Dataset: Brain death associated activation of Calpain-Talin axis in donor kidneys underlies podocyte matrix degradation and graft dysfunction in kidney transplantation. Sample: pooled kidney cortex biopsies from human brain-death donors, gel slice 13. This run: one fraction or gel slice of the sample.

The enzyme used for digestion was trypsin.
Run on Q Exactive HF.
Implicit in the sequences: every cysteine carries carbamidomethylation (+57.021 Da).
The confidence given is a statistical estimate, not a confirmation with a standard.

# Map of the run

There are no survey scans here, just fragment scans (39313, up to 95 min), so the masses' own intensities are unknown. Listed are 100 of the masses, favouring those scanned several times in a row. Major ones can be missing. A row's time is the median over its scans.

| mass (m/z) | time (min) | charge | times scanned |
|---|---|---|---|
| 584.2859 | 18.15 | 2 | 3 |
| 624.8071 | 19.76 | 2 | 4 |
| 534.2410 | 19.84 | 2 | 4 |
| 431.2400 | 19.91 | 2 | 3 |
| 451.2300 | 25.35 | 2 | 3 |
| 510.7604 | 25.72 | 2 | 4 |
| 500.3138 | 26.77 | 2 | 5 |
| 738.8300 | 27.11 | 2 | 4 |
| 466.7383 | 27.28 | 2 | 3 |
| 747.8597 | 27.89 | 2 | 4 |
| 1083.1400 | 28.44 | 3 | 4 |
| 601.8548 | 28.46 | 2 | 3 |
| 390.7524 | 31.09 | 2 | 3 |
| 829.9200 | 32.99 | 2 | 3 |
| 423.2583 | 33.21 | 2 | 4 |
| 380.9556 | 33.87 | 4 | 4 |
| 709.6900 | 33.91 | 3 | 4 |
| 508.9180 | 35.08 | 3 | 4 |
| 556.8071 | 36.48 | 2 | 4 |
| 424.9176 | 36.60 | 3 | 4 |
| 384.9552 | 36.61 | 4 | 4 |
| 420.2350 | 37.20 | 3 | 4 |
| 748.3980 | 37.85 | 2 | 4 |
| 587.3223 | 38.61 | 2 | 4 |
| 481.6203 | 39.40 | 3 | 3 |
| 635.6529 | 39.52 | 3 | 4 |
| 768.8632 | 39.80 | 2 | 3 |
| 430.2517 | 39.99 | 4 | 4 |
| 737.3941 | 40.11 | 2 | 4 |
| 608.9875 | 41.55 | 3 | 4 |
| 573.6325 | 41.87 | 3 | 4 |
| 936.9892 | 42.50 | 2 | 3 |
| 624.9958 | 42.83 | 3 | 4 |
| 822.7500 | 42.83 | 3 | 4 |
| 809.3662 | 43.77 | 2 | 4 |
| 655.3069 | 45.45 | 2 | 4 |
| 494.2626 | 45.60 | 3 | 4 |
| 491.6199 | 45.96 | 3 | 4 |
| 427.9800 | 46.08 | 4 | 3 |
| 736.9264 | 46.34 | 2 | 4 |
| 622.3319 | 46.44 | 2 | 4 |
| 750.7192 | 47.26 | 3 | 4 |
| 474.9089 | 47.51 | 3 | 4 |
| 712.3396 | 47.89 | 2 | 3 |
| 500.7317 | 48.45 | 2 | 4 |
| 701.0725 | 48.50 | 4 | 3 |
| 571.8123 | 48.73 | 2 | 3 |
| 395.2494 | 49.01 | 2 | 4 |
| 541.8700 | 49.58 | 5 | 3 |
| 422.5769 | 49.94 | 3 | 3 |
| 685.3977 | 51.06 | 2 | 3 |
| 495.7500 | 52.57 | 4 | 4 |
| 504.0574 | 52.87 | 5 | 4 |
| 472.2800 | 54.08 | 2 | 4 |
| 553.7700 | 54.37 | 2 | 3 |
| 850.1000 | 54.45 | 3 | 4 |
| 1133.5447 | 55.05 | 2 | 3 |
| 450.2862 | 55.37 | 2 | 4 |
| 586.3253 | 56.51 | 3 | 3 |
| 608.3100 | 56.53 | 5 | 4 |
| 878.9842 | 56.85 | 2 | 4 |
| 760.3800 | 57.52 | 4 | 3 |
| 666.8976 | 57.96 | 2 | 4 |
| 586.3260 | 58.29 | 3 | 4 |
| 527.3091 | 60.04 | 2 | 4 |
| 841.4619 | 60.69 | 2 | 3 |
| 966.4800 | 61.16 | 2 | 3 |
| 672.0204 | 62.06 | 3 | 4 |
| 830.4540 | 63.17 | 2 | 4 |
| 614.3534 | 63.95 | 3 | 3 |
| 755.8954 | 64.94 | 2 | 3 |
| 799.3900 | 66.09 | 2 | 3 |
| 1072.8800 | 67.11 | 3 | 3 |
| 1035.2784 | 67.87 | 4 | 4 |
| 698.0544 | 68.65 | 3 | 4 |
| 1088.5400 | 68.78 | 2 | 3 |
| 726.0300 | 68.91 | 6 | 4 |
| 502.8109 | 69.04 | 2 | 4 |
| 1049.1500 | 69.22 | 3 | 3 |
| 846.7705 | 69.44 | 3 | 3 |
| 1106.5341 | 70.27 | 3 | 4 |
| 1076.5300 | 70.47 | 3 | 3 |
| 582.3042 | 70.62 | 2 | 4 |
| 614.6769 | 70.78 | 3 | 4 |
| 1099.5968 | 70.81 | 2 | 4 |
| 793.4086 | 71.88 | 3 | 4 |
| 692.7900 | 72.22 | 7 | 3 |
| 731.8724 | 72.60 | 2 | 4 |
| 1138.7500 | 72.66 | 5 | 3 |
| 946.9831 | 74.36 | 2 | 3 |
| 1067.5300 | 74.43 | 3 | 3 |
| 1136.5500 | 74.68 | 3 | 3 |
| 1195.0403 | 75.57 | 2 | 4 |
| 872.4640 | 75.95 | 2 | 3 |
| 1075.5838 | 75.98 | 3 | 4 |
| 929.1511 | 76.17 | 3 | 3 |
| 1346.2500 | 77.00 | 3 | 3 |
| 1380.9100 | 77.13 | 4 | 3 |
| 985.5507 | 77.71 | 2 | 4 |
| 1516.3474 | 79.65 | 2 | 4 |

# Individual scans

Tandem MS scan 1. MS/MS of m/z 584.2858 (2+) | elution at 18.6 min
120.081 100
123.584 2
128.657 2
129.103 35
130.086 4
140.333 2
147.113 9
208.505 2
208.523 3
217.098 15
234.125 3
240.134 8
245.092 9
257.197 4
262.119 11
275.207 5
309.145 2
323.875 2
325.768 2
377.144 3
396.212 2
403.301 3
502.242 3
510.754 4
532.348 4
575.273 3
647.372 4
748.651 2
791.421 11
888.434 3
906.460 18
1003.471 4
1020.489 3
Matches:
#1 FNDGSDEKKK (high)
Source protein: ATP synthase F(1) complex subunit alpha, mitochondrial (ATP5F1A, P25705)
Matched peaks:
147.113: y_1
275.207: y_2
403.301: y_3
532.348: y_4
647.372: y_5
791.421: y_7
396.212: y_7^2
906.460: y_8
1020.489: y_9
510.754: y_9^2
262.119: b_2
377.144: b_3
129.103: y_1-H2O
130.086: y_1-NH3
257.197: y_2-H2O
888.434: y_8-H2O
1003.471: y_9-NH3
502.242: y_9-NH3^2
245.092: b_2-NH3
234.125: a_2
575.273: parent-H2O^2
120.081: imm. F

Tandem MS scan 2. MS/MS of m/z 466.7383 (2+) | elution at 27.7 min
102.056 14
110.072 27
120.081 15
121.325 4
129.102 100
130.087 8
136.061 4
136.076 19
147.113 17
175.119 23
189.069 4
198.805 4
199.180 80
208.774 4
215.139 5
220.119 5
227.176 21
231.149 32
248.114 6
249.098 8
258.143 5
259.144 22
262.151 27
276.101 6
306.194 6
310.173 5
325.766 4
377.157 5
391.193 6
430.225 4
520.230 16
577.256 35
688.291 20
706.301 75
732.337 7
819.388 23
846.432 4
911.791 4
Matches:
#1 LLEGEESR (high)
Source protein: Vimentin (VIM, P08670) (or a close relative)
Matched peaks:
175.119: y_1
262.151: y_2
391.193: y_3
520.230: y_4
577.256: y_5
706.301: y_6
819.388: y_7
227.176: b_2
688.291: y_6-H2O
199.180: a_2
102.056: imm. E

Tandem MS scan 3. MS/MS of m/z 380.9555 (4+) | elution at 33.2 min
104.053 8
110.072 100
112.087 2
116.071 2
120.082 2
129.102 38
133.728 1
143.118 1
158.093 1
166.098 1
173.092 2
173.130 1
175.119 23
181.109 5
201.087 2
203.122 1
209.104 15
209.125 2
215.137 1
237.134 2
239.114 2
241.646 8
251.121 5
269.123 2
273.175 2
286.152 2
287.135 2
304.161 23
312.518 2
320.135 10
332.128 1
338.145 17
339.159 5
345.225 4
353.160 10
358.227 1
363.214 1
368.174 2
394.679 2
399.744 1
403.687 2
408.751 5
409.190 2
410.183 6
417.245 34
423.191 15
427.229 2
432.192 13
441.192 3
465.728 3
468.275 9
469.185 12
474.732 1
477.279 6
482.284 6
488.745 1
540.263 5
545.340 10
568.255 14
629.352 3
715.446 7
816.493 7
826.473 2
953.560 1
Matches:
#1 HAEMVHTGLKLER (high)
Source protein: Adenylyl cyclase-associated protein 1 (CAP1, Q01518)
Matched peaks:
175.119: y_1
304.161: y_2
417.245: y_3
209.125: y_3^2
545.340: y_4
273.175: y_4^2
715.446: y_6
358.227: y_6^2
816.493: y_7
408.751: y_7^2
953.560: y_8
477.279: y_8^2
209.104: b_2
338.145: b_3
469.185: b_4
568.255: b_5
353.160: b_6^2
403.687: b_7^2
432.192: b_8^2
158.093: y_1-NH3
286.152: y_2-H2O
287.135: y_2-NH3
399.744: y_7-H2O^2
468.275: y_8-H2O^2
320.135: b_3-H2O
394.679: b_7-H2O^2
423.191: b_8-H2O^2
181.109: a_2
441.192: a_4
540.263: a_5
173.092: internal AE-CO
201.087: internal AE
237.134: internal VH
239.114: internal HT
332.128: internal AEM
368.174: internal MVH
104.053: imm. M
110.072: imm. H
112.087: imm. R-NH3

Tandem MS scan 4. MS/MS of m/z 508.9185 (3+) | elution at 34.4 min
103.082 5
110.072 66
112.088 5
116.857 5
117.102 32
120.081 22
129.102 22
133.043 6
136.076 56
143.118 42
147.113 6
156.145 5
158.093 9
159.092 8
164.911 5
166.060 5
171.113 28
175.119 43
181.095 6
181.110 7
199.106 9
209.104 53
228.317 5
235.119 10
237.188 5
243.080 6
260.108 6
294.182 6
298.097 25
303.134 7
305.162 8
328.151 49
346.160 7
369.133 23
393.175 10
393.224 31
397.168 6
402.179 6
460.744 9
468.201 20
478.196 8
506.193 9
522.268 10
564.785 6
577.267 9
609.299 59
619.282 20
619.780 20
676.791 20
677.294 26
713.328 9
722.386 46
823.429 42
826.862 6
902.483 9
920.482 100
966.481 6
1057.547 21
Matches:
#1 VCHAHPTLSEAFR (high)
Source protein: Dihydrolipoyl dehydrogenase, mitochondrial (DLD, P09622)
Matched peaks:
175.119: y_1
393.224: y_3
522.268: y_4
609.299: y_5
722.386: y_6
823.429: y_7
920.482: y_8
460.744: y_8^2
1057.547: y_9
564.785: y_10^2
713.328: y_12^2
260.108: b_2
397.168: b_3
468.201: b_4
303.134: b_5^2
402.179: b_7^2
158.093: y_1-NH3
305.162: y_2-NH3
902.483: y_8-H2O
393.175: b_7-H2O^2
171.113: internal PT-CO
199.106: internal PT
209.104: internal HA
235.119: internal HP
298.097: internal CH
346.160: internal HAH
369.133: internal CHA
506.193: internal CHAH
110.072: imm. H
112.088: imm. R-NH3
120.081: imm. F
133.043: imm. C(cam)

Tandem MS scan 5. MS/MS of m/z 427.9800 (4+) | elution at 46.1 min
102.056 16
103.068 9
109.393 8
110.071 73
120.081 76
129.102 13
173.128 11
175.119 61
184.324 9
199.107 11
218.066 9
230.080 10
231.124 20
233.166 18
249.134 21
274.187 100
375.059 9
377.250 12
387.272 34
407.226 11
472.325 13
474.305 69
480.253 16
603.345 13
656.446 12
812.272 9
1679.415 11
Matches:
#1 KHVQLSHEFESLVR (fairly high)
Source protein: Aromatic-L-amino-acid decarboxylase (DDC, P20711)
Matched peaks:
175.119: y_1
274.187: y_2
387.272: y_3
474.305: y_4
603.345: y_5
480.253: b_8^2
249.134: b_2-NH3
407.226: b_7-NH3^2
102.056: imm. E
110.071: imm. H
120.081: imm. F

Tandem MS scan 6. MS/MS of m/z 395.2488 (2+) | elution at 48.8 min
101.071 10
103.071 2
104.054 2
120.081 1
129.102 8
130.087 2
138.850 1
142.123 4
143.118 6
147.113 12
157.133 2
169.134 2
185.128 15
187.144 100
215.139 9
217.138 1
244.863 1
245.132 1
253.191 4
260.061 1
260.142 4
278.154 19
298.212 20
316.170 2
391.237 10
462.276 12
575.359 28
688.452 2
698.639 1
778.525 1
Matches:
#1 TILALMK (high)
Source protein: Annexin A11 (ANXA11, P50995)
Matched peaks:
147.113: y_1
278.154: y_2
391.237: y_3
462.276: y_4
575.359: y_5
215.139: b_2
129.102: y_1-H2O
130.087: y_1-NH3
260.142: y_2-H2O
187.144: a_2
157.133: internal LA-CO
185.128: internal LA
217.138: internal LM-CO
245.132: internal LM
298.212: internal ILA
316.170: internal ALM
104.054: imm. M

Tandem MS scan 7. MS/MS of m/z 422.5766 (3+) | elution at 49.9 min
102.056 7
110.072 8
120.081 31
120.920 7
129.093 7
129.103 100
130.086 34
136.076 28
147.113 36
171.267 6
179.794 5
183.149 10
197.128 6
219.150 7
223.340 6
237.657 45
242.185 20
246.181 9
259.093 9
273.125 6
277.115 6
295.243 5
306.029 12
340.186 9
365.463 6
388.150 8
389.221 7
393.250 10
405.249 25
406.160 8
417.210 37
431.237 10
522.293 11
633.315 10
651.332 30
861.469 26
Matches:
#1 LKYPLEEFVK (high)
Source protein: 4-aminobutyrate aminotransferase, mitochondrial (ABAT, P80404)
Matched peaks:
147.113: y_1
246.181: y_2
393.250: y_3
197.128: y_3^2
522.293: y_4
651.332: y_5
861.469: y_7
431.237: y_7^2
242.185: b_2
405.249: b_3
129.103: y_1-H2O
130.086: y_1-NH3
633.315: y_5-H2O
259.093: internal EE
277.115: internal EF
340.186: internal PLE
388.150: internal EEF-H2O
406.160: internal EEF
102.056: imm. E
120.081: imm. F
136.076: imm. Y

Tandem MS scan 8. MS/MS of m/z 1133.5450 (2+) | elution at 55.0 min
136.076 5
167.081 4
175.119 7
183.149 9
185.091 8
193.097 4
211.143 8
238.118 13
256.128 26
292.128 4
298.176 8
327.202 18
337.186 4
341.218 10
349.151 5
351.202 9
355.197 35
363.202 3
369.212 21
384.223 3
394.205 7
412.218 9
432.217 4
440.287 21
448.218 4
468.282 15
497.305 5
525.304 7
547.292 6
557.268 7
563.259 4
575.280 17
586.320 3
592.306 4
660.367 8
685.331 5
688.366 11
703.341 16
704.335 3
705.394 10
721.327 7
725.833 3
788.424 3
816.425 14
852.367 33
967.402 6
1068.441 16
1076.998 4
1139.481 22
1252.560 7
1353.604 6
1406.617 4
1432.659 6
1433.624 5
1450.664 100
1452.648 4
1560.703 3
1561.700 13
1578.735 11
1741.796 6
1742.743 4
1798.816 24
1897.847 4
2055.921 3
Matches:
#1 IPSAVGYQPTLATDMGTMQER (high)
Source protein: ATP synthase F(1) complex subunit beta, mitochondrial (ATP5F1B, P06576)
Matched peaks:
175.119: y_1
432.217: y_3
563.259: y_4
721.327: y_6
852.367: y_7
967.402: y_8
1068.441: y_9
1139.481: y_10
1252.560: y_11
1353.604: y_12
1450.664: y_13
725.833: y_13^2
1578.735: y_14
1741.796: y_15
1798.816: y_16
1897.847: y_17
2055.921: y_19
1076.998: y_20^2
211.143: b_2
298.176: b_3
369.212: b_4
468.282: b_5
525.304: b_6
688.366: b_7
816.425: b_8
1432.659: y_13-H2O
1433.624: y_13-NH3
1560.703: y_14-H2O
1561.700: y_14-NH3
351.202: b_4-H2O
183.149: a_2
341.218: a_4
440.287: a_5
497.305: a_6
660.367: a_7
788.424: a_8
167.081: internal PS-H2O
185.091: internal PS
238.118: internal PSA-H2O
256.128: internal PSA
292.128: internal YQ
349.151: internal GYQ
355.197: internal PSAV
412.218: internal PSAVG
448.218: internal VGYQ
575.280: internal PSAVGY
136.076: imm. Y

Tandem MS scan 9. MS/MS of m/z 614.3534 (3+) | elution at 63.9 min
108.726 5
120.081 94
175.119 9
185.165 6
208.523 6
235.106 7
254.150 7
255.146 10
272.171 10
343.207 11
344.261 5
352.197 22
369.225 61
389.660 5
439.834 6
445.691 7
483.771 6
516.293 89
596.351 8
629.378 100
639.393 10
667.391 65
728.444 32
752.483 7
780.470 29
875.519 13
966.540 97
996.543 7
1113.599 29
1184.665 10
Matches:
#1 SVRPGVAIADFVIFPPR (high)
Source protein: Homogentisate 1,2-dioxygenase (HGD, Q93099)
Matched peaks:
175.119: y_1
272.171: y_2
369.225: y_3
516.293: y_4
629.378: y_5
728.444: y_6
875.519: y_7
343.207: b_3
596.351: b_6
667.391: b_7
780.470: b_8
966.540: b_10
483.771: b_10^2
1113.599: b_11
255.146: y_2-NH3
352.197: y_3-NH3
639.393: a_7
752.483: a_8
254.150: internal PGV
120.081: imm. F

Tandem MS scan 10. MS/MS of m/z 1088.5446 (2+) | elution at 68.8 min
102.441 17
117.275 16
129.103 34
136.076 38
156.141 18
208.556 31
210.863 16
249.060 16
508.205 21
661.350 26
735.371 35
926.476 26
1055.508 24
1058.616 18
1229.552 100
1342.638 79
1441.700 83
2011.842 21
Matches:
#1 AGYTDKVVIGMDVAASEFFR (fairly high)
Source protein: Alpha-enolase (ENO1, P06733)
Matched peaks:
926.476: y_8
1229.552: y_11
1342.638: y_12
1441.700: y_13
508.205: b_5
735.371: b_7
136.076: imm. Y

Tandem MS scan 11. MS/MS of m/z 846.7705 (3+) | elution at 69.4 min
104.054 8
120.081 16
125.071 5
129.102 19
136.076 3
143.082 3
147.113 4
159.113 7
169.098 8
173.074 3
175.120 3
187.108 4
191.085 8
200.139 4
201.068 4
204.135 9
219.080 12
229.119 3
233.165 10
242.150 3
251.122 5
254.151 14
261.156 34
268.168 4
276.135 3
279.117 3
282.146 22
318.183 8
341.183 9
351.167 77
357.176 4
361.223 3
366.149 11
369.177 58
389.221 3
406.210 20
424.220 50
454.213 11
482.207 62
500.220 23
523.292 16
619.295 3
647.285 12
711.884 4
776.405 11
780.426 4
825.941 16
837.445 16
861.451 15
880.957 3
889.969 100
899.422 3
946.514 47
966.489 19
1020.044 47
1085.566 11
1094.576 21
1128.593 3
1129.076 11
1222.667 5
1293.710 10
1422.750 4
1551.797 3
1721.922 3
Matches:
#1 [Gln->pyro-Glu]-QAVSMFLGAVEEAKKEGGTVVYGGK (high)
Source protein: Alpha-aminoadipic semialdehyde dehydrogenase (ALDH7A1, P49419)
Matched peaks:
147.113: y_1
204.135: y_2
261.156: y_3
424.220: y_4
523.292: y_5
780.426: y_8
837.445: y_9
966.489: y_10
1094.576: y_11
1222.667: y_12
1293.710: y_13
1422.750: y_14
711.884: y_14^2
1551.797: y_15
776.405: y_15^2
825.941: y_16^2
1721.922: y_17
861.451: y_17^2
889.969: y_18^2
946.514: y_19^2
1020.044: y_20^2
1085.566: y_21^2
1129.076: y_22^2
282.146: b_3
369.177: b_4
500.220: b_5
647.285: b_6
129.102: y_1-H2O
187.108: y_2-NH3
406.210: y_4-H2O
880.957: y_18-H2O^2
351.167: b_4-H2O
482.207: b_5-H2O
254.151: a_3
341.183: a_4
619.295: a_6
191.085: internal SM-CO
200.139: internal AK
201.068: internal SM-H2O
219.080: internal SM
229.119: internal VE
242.150: internal LGA
251.122: internal MF-CO
279.117: internal MF
318.183: internal FLG
357.176: internal GAVE
366.149: internal SMF
389.221: internal FLGA
104.054: imm. M
120.081: imm. F
136.076: imm. Y

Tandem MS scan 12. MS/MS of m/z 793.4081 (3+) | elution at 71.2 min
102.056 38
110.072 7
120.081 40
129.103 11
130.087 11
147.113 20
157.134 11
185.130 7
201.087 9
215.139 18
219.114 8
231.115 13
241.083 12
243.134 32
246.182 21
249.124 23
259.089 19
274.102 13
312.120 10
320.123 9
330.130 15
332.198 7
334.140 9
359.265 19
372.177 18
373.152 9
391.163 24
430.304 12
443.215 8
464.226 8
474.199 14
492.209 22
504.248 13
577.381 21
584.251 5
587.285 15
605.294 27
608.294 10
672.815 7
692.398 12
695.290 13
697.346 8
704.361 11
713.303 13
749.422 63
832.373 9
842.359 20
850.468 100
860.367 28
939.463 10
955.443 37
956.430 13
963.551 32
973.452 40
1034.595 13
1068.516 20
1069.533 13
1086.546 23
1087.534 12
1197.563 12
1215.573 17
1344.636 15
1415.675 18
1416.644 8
Matches:
#1 EFNGQHFILEEAITGDFALVK (high)
Source protein: Succinyl-CoA:3-ketoacid coenzyme A transferase 1, mitochondrial (OXCT1, P55809)
Matched peaks:
147.113: y_1
246.182: y_2
359.265: y_3
430.304: y_4
577.381: y_5
692.398: y_6
749.422: y_7
850.468: y_8
963.551: y_9
1034.595: y_10
391.163: b_3
713.303: b_6
860.367: b_7
973.452: b_8
1086.546: b_9
1215.573: b_10
608.294: b_10^2
1344.636: b_11
672.815: b_11^2
1415.675: b_12
129.103: y_1-H2O
130.087: y_1-NH3
373.152: b_3-H2O
695.290: b_6-H2O
842.359: b_7-H2O
955.443: b_8-H2O
956.430: b_8-NH3
1068.516: b_9-H2O
1197.563: b_10-H2O
102.056: a_1
249.124: a_2
832.373: a_7
157.134: internal AI-CO
185.130: internal AI
201.087: internal EA
215.139: internal IT
219.114: internal FA
243.134: internal LE
274.102: internal TGD
312.120: internal EEA-H2O
320.123: internal GDF
330.130: internal EEA
332.198: internal FAL
334.140: internal DFA
372.177: internal LEE
443.215: internal LEEA
110.072: imm. H
120.081: imm. F

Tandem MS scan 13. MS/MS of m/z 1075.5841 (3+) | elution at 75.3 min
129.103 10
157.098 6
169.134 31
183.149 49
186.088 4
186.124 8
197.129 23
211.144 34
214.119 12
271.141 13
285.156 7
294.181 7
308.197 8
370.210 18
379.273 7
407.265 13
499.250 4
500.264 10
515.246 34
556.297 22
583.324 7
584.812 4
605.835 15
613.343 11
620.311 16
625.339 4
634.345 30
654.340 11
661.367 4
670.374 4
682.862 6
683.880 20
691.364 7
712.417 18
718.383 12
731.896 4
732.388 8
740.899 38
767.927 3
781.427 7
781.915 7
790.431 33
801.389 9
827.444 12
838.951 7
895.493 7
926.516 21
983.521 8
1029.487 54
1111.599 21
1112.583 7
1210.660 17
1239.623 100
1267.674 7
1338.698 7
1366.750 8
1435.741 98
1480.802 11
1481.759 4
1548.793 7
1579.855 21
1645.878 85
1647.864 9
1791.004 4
Matches:
#1 KYAHLVDVGQVGVNVPIPVPLPMFSFTGSR (high)
Source protein: Methylmalonate-semialdehyde/malonate-semialdehyde dehydrogenase [acylating], mitochondrial (ALDH6A1, Q02252)
Matched peaks:
801.389: y_7
1029.487: y_9
515.246: y_9^2
1239.623: y_11
620.311: y_11^2
1338.698: y_12
1435.741: y_13
718.383: y_13^2
1645.878: y_15
1548.793: y_29^2
500.264: b_4
613.343: b_5
712.417: b_6
827.444: b_7
926.516: b_8
983.521: b_9
1111.599: b_10
556.297: b_10^2
1210.660: b_11
605.835: b_11^2
1267.674: b_12
634.345: b_12^2
1366.750: b_13
683.880: b_13^2
1480.802: b_14
740.899: b_14^2
1579.855: b_15
790.431: b_15^2
838.951: b_16^2
895.493: b_17^2
1112.583: y_21-H2O^2
625.339: b_12-H2O^2
731.896: b_14-H2O^2
732.388: b_14-NH3^2
781.427: b_15-H2O^2
781.915: b_15-NH3^2
129.103: internal VG-CO
157.098: internal VG
169.134: internal VP-CO
183.149: internal PI-CO
186.088: internal GQ
186.124: internal VN-CO
197.129: internal VP
211.144: internal PI
214.119: internal VN
271.141: internal GVN
285.156: internal VGQ
294.181: internal PVP
308.197: internal PIP
370.210: internal VGVN
407.265: internal VPIP

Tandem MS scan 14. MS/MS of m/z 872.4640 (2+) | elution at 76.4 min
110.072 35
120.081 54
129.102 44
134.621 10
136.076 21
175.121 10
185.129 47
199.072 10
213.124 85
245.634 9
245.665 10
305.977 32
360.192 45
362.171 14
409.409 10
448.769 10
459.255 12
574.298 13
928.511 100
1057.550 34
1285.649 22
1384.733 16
Matches:
#1 [Acetyl]-AVFVDLEPTVIDEVR (fairly high)
Source protein: Tubulin alpha-1B chain (TUBA1B, P68363) (or a close relative)
Matched peaks:
175.121: y_1
928.511: y_8
1057.550: y_9
1285.649: y_11
1384.733: y_12
213.124: b_2
360.192: b_3
459.255: b_4
574.298: b_5
185.129: a_2
362.171: internal FVD
120.081: imm. F

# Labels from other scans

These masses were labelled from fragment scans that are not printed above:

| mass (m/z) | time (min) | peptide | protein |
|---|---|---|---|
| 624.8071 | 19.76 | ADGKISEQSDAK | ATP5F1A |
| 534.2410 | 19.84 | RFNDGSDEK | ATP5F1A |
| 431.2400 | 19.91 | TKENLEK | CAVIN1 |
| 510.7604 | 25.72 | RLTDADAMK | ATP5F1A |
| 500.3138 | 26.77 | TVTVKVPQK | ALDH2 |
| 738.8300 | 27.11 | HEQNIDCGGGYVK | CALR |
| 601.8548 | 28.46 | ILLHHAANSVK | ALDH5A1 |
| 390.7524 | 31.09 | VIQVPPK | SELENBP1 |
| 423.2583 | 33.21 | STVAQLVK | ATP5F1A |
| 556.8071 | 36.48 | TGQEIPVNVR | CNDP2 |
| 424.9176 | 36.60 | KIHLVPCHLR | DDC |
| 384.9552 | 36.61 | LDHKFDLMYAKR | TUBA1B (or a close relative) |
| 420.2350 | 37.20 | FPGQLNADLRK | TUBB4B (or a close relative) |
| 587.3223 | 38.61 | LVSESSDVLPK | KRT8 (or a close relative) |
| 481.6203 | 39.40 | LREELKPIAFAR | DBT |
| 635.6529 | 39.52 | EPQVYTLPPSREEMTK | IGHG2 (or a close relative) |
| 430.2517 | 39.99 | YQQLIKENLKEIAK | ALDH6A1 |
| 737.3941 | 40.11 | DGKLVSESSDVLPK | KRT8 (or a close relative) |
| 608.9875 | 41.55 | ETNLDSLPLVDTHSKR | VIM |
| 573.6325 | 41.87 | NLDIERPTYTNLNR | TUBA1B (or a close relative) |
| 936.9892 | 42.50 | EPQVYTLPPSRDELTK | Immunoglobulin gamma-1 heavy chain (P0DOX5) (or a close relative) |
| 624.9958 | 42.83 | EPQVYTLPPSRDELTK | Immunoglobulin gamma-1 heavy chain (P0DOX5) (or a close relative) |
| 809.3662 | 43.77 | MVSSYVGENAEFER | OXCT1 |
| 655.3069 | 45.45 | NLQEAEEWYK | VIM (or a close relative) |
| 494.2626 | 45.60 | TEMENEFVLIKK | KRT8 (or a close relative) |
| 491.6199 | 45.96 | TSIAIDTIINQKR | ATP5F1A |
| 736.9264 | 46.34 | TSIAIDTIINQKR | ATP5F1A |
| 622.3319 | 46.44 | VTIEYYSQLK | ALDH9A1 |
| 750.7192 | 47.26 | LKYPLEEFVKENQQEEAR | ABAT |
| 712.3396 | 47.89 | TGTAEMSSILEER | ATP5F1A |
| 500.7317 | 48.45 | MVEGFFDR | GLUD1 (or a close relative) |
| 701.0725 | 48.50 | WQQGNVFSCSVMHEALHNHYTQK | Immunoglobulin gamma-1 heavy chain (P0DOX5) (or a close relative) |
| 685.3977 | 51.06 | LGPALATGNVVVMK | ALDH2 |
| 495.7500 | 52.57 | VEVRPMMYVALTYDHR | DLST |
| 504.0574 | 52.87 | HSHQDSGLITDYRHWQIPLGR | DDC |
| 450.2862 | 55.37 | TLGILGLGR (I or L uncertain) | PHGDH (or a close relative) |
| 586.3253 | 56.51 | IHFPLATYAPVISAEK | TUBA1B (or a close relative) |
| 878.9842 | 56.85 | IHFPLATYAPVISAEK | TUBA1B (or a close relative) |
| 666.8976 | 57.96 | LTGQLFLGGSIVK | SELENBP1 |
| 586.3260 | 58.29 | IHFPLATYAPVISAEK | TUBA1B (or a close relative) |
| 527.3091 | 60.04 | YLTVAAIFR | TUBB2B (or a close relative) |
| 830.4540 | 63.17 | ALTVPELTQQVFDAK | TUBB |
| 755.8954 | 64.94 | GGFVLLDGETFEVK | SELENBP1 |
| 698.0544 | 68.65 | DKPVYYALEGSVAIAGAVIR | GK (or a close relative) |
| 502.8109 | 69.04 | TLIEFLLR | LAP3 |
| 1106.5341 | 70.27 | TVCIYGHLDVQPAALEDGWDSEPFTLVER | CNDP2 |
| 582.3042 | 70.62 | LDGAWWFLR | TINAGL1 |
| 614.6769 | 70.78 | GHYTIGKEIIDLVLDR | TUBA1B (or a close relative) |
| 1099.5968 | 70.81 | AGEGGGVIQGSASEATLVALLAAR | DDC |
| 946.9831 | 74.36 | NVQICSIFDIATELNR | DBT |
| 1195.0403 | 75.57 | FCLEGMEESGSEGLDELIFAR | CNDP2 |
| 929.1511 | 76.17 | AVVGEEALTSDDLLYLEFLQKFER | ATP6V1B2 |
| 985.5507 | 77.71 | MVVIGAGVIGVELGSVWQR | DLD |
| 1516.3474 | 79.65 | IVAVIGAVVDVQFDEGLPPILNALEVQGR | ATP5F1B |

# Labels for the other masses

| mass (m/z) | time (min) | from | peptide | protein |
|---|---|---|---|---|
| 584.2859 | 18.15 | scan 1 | FNDGSDEKKK | ATP5F1A |
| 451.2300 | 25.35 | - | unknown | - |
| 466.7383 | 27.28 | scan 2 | LLEGEESR | VIM (or a close relative) |
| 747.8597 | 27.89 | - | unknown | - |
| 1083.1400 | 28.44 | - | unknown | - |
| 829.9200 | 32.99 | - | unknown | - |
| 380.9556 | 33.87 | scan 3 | HAEMVHTGLKLER | CAP1 |
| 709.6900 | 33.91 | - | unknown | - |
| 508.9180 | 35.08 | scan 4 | VCHAHPTLSEAFR | DLD |
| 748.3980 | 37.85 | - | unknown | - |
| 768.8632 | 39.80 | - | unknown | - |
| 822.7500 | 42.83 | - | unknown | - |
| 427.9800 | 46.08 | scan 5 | KHVQLSHEFESLVR | DDC |
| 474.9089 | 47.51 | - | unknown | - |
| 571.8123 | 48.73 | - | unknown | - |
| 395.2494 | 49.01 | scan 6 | TILALMK | ANXA11 |
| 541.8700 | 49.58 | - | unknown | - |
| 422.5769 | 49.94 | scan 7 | LKYPLEEFVK | ABAT |
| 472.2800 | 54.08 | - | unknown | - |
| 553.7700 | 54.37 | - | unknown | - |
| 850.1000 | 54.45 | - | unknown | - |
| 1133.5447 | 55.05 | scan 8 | IPSAVGYQPTLATDMGTMQER | ATP5F1B |
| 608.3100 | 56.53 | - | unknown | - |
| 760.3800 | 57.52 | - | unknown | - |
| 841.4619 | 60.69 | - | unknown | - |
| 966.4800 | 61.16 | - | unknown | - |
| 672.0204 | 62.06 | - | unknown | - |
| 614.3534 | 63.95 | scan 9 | SVRPGVAIADFVIFPPR | HGD |
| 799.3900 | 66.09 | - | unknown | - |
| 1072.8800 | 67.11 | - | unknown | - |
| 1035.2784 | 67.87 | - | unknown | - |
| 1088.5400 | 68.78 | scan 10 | AGYTDKVVIGMDVAASEFFR | ENO1 |
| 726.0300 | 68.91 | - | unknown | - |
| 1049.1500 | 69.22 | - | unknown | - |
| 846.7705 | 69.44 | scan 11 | [Gln->pyro-Glu]-QAVSMFLGAVEEAKKEGGTVVYGGK | ALDH7A1 |
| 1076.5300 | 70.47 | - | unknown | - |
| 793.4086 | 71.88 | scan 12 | EFNGQHFILEEAITGDFALVK | OXCT1 |
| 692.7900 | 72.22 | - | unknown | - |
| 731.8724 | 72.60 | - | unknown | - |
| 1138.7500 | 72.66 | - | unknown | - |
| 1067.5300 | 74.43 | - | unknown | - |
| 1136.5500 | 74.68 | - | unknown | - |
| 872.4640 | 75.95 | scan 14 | [Acetyl]-AVFVDLEPTVIDEVR | TUBA1B (or a close relative) |
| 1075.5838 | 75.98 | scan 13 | KYAHLVDVGQVGVNVPIPVPLPMFSFTGSR | ALDH6A1 |
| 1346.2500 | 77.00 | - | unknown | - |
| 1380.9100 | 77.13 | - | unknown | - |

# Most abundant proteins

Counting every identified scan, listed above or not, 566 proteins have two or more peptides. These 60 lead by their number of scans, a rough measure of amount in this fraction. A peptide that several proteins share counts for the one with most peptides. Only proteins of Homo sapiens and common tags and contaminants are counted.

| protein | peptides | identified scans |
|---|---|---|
| ATP synthase F(1) complex subunit alpha, mitochondrial (ATP5F1A, P25705) | 73 | 442 |
| ATP synthase F(1) complex subunit beta, mitochondrial (ATP5F1B, P06576) | 46 | 366 |
| Tubulin beta-4B chain (TUBB4B, P68371) | 43 | 240 |
| Vimentin (VIM, P08670) | 75 | 239 |
| Methylmalonate-semialdehyde/malonate-semialdehyde dehydrogenase [acylating], mitochondrial (ALDH6A1, Q02252) | 54 | 225 |
| Keratin, type II cytoskeletal 8 (KRT8, P05787) | 57 | 188 |
| Cytosolic non-specific dipeptidase (CNDP2, Q96KP4) | 44 | 180 |
| Tubulin alpha-1B chain (TUBA1B, P68363) (or a close relative) | 39 | 168 |
| Dihydrolipoyl dehydrogenase, mitochondrial (DLD, P09622) | 35 | 135 |
| Aldehyde dehydrogenase, mitochondrial (ALDH2, P05091) | 43 | 126 |
| Glutamate dehydrogenase 1, mitochondrial (GLUD1, P00367) | 48 | 123 |
| Aldehyde dehydrogenase 1A1 (ALDH1A1, P00352) | 43 | 109 |
| 4-aminobutyrate aminotransferase, mitochondrial (ABAT, P80404) | 48 | 105 |
| Serine hydroxymethyltransferase, cytosolic (SHMT1, P34896) | 37 | 96 |
| Calreticulin (CALR, P27797) | 41 | 91 |
| Alpha-aminoadipic semialdehyde dehydrogenase (ALDH7A1, P49419) | 45 | 89 |
| Methanethiol oxidase (SELENBP1, Q13228) | 36 | 82 |
| Cytosol aminopeptidase (LAP3, P28838) | 38 | 78 |
| V-type proton ATPase subunit B, brain isoform (ATP6V1B2, P21281) | 39 | 77 |
| Succinyl-CoA:3-ketoacid coenzyme A transferase 1, mitochondrial (OXCT1, P55809) | 32 | 70 |
| Aromatic-L-amino-acid decarboxylase (DDC, P20711) | 30 | 70 |
| Adenylyl cyclase-associated protein 1 (CAP1, Q01518) | 40 | 69 |
| Immunoglobulin gamma-1 heavy chain (P0DOX5) | 24 | 64 |
| 4-trimethylaminobutyraldehyde dehydrogenase (ALDH9A1, P49189) | 32 | 63 |
| Xaa-Pro dipeptidase (PEPD, P12955) | 30 | 63 |
| Antithrombin-III (SERPINC1, P01008) | 32 | 59 |
| Sodium/potassium-transporting ATPase subunit beta-1 (ATP1B1, P05026) | 29 | 56 |
| Fibrinogen beta chain (FGB, P02675) | 31 | 55 |
| Aldehyde dehydrogenase X, mitochondrial (ALDH1B1, P30837) | 28 | 53 |
| Dipeptidase 1 (DPEP1, P16444) | 18 | 50 |
| UDP-glucuronosyltransferase 1A9 (UGT1A9, O60656) | 26 | 48 |
| Nicotinate phosphoribosyltransferase (NAPRT, Q6XQN6) | 30 | 46 |
| Annexin A11 (ANXA11, P50995) | 28 | 46 |
| Dihydrolipoyllysine-residue succinyltransferase component of 2-oxoglutarate dehydrogenase complex, mitochondrial (DLST, P36957) | 20 | 46 |
| Glutathione synthetase (GSS, P48637) | 32 | 45 |
| Keratin, type II cytoskeletal 7 (KRT7, P08729) | 32 | 44 |
| Glutathione reductase, mitochondrial (GSR, P00390) | 26 | 43 |
| Vitamin D-binding protein (GC, P02774) | 29 | 42 |
| Rab GDP dissociation inhibitor beta (GDI2, P50395) | 30 | 40 |
| Serine hydroxymethyltransferase, mitochondrial (SHMT2, P34897) | 28 | 40 |
| D-3-phosphoglycerate dehydrogenase (PHGDH, O43175) | 25 | 40 |
| Elongation factor 1-alpha 1 (EEF1A1, P68104) (or a close relative) | 21 | 40 |
| UTP--glucose-1-phosphate uridylyltransferase (UGP2, Q16851) | 28 | 39 |
| Alpha-1-antitrypsin (SERPINA1, P01009) | 25 | 39 |
| Sorting and assembly machinery component 50 homolog (SAMM50, Q9Y512) | 28 | 38 |
| RNA-splicing ligase RtcB homolog (RTCB, Q9Y3I0) | 26 | 38 |
| Prenylcysteine oxidase 1 (PCYOX1, Q9UHG3) | 24 | 38 |
| Lipoamide acyltransferase component of branched-chain alpha-keto acid dehydrogenase complex, mitochondrial (DBT, P11182) | 23 | 38 |
| V-type proton ATPase subunit H (ATP6V1H, Q9UI12) | 26 | 37 |
| Alpha-enolase (ENO1, P06733) | 24 | 37 |
| Flavin-containing monooxygenase 1 (FMO1, Q01740) | 23 | 37 |
| UDP-glucuronosyltransferase 2B7 (UGT2B7, P16662) | 21 | 37 |
| Succinate-semialdehyde dehydrogenase, mitochondrial (ALDH5A1, P51649) | 27 | 36 |
| Alanine aminotransferase 1 (GPT, P24298) | 26 | 36 |
| Heterogeneous nuclear ribonucleoprotein H (HNRNPH1, P31943) | 22 | 36 |
| Aspartate--tRNA ligase, cytoplasmic (DARS1, P14868) | 26 | 34 |
| Glycerol kinase (GK, P32189) | 23 | 34 |
| UDP-glucose 6-dehydrogenase (UGDH, O60701) | 27 | 33 |
| Scaffold protein ILK (ILK, Q13418) | 25 | 33 |
| Tubulointerstitial nephritis antigen-like (TINAGL1, Q9GZM7) | 20 | 33 |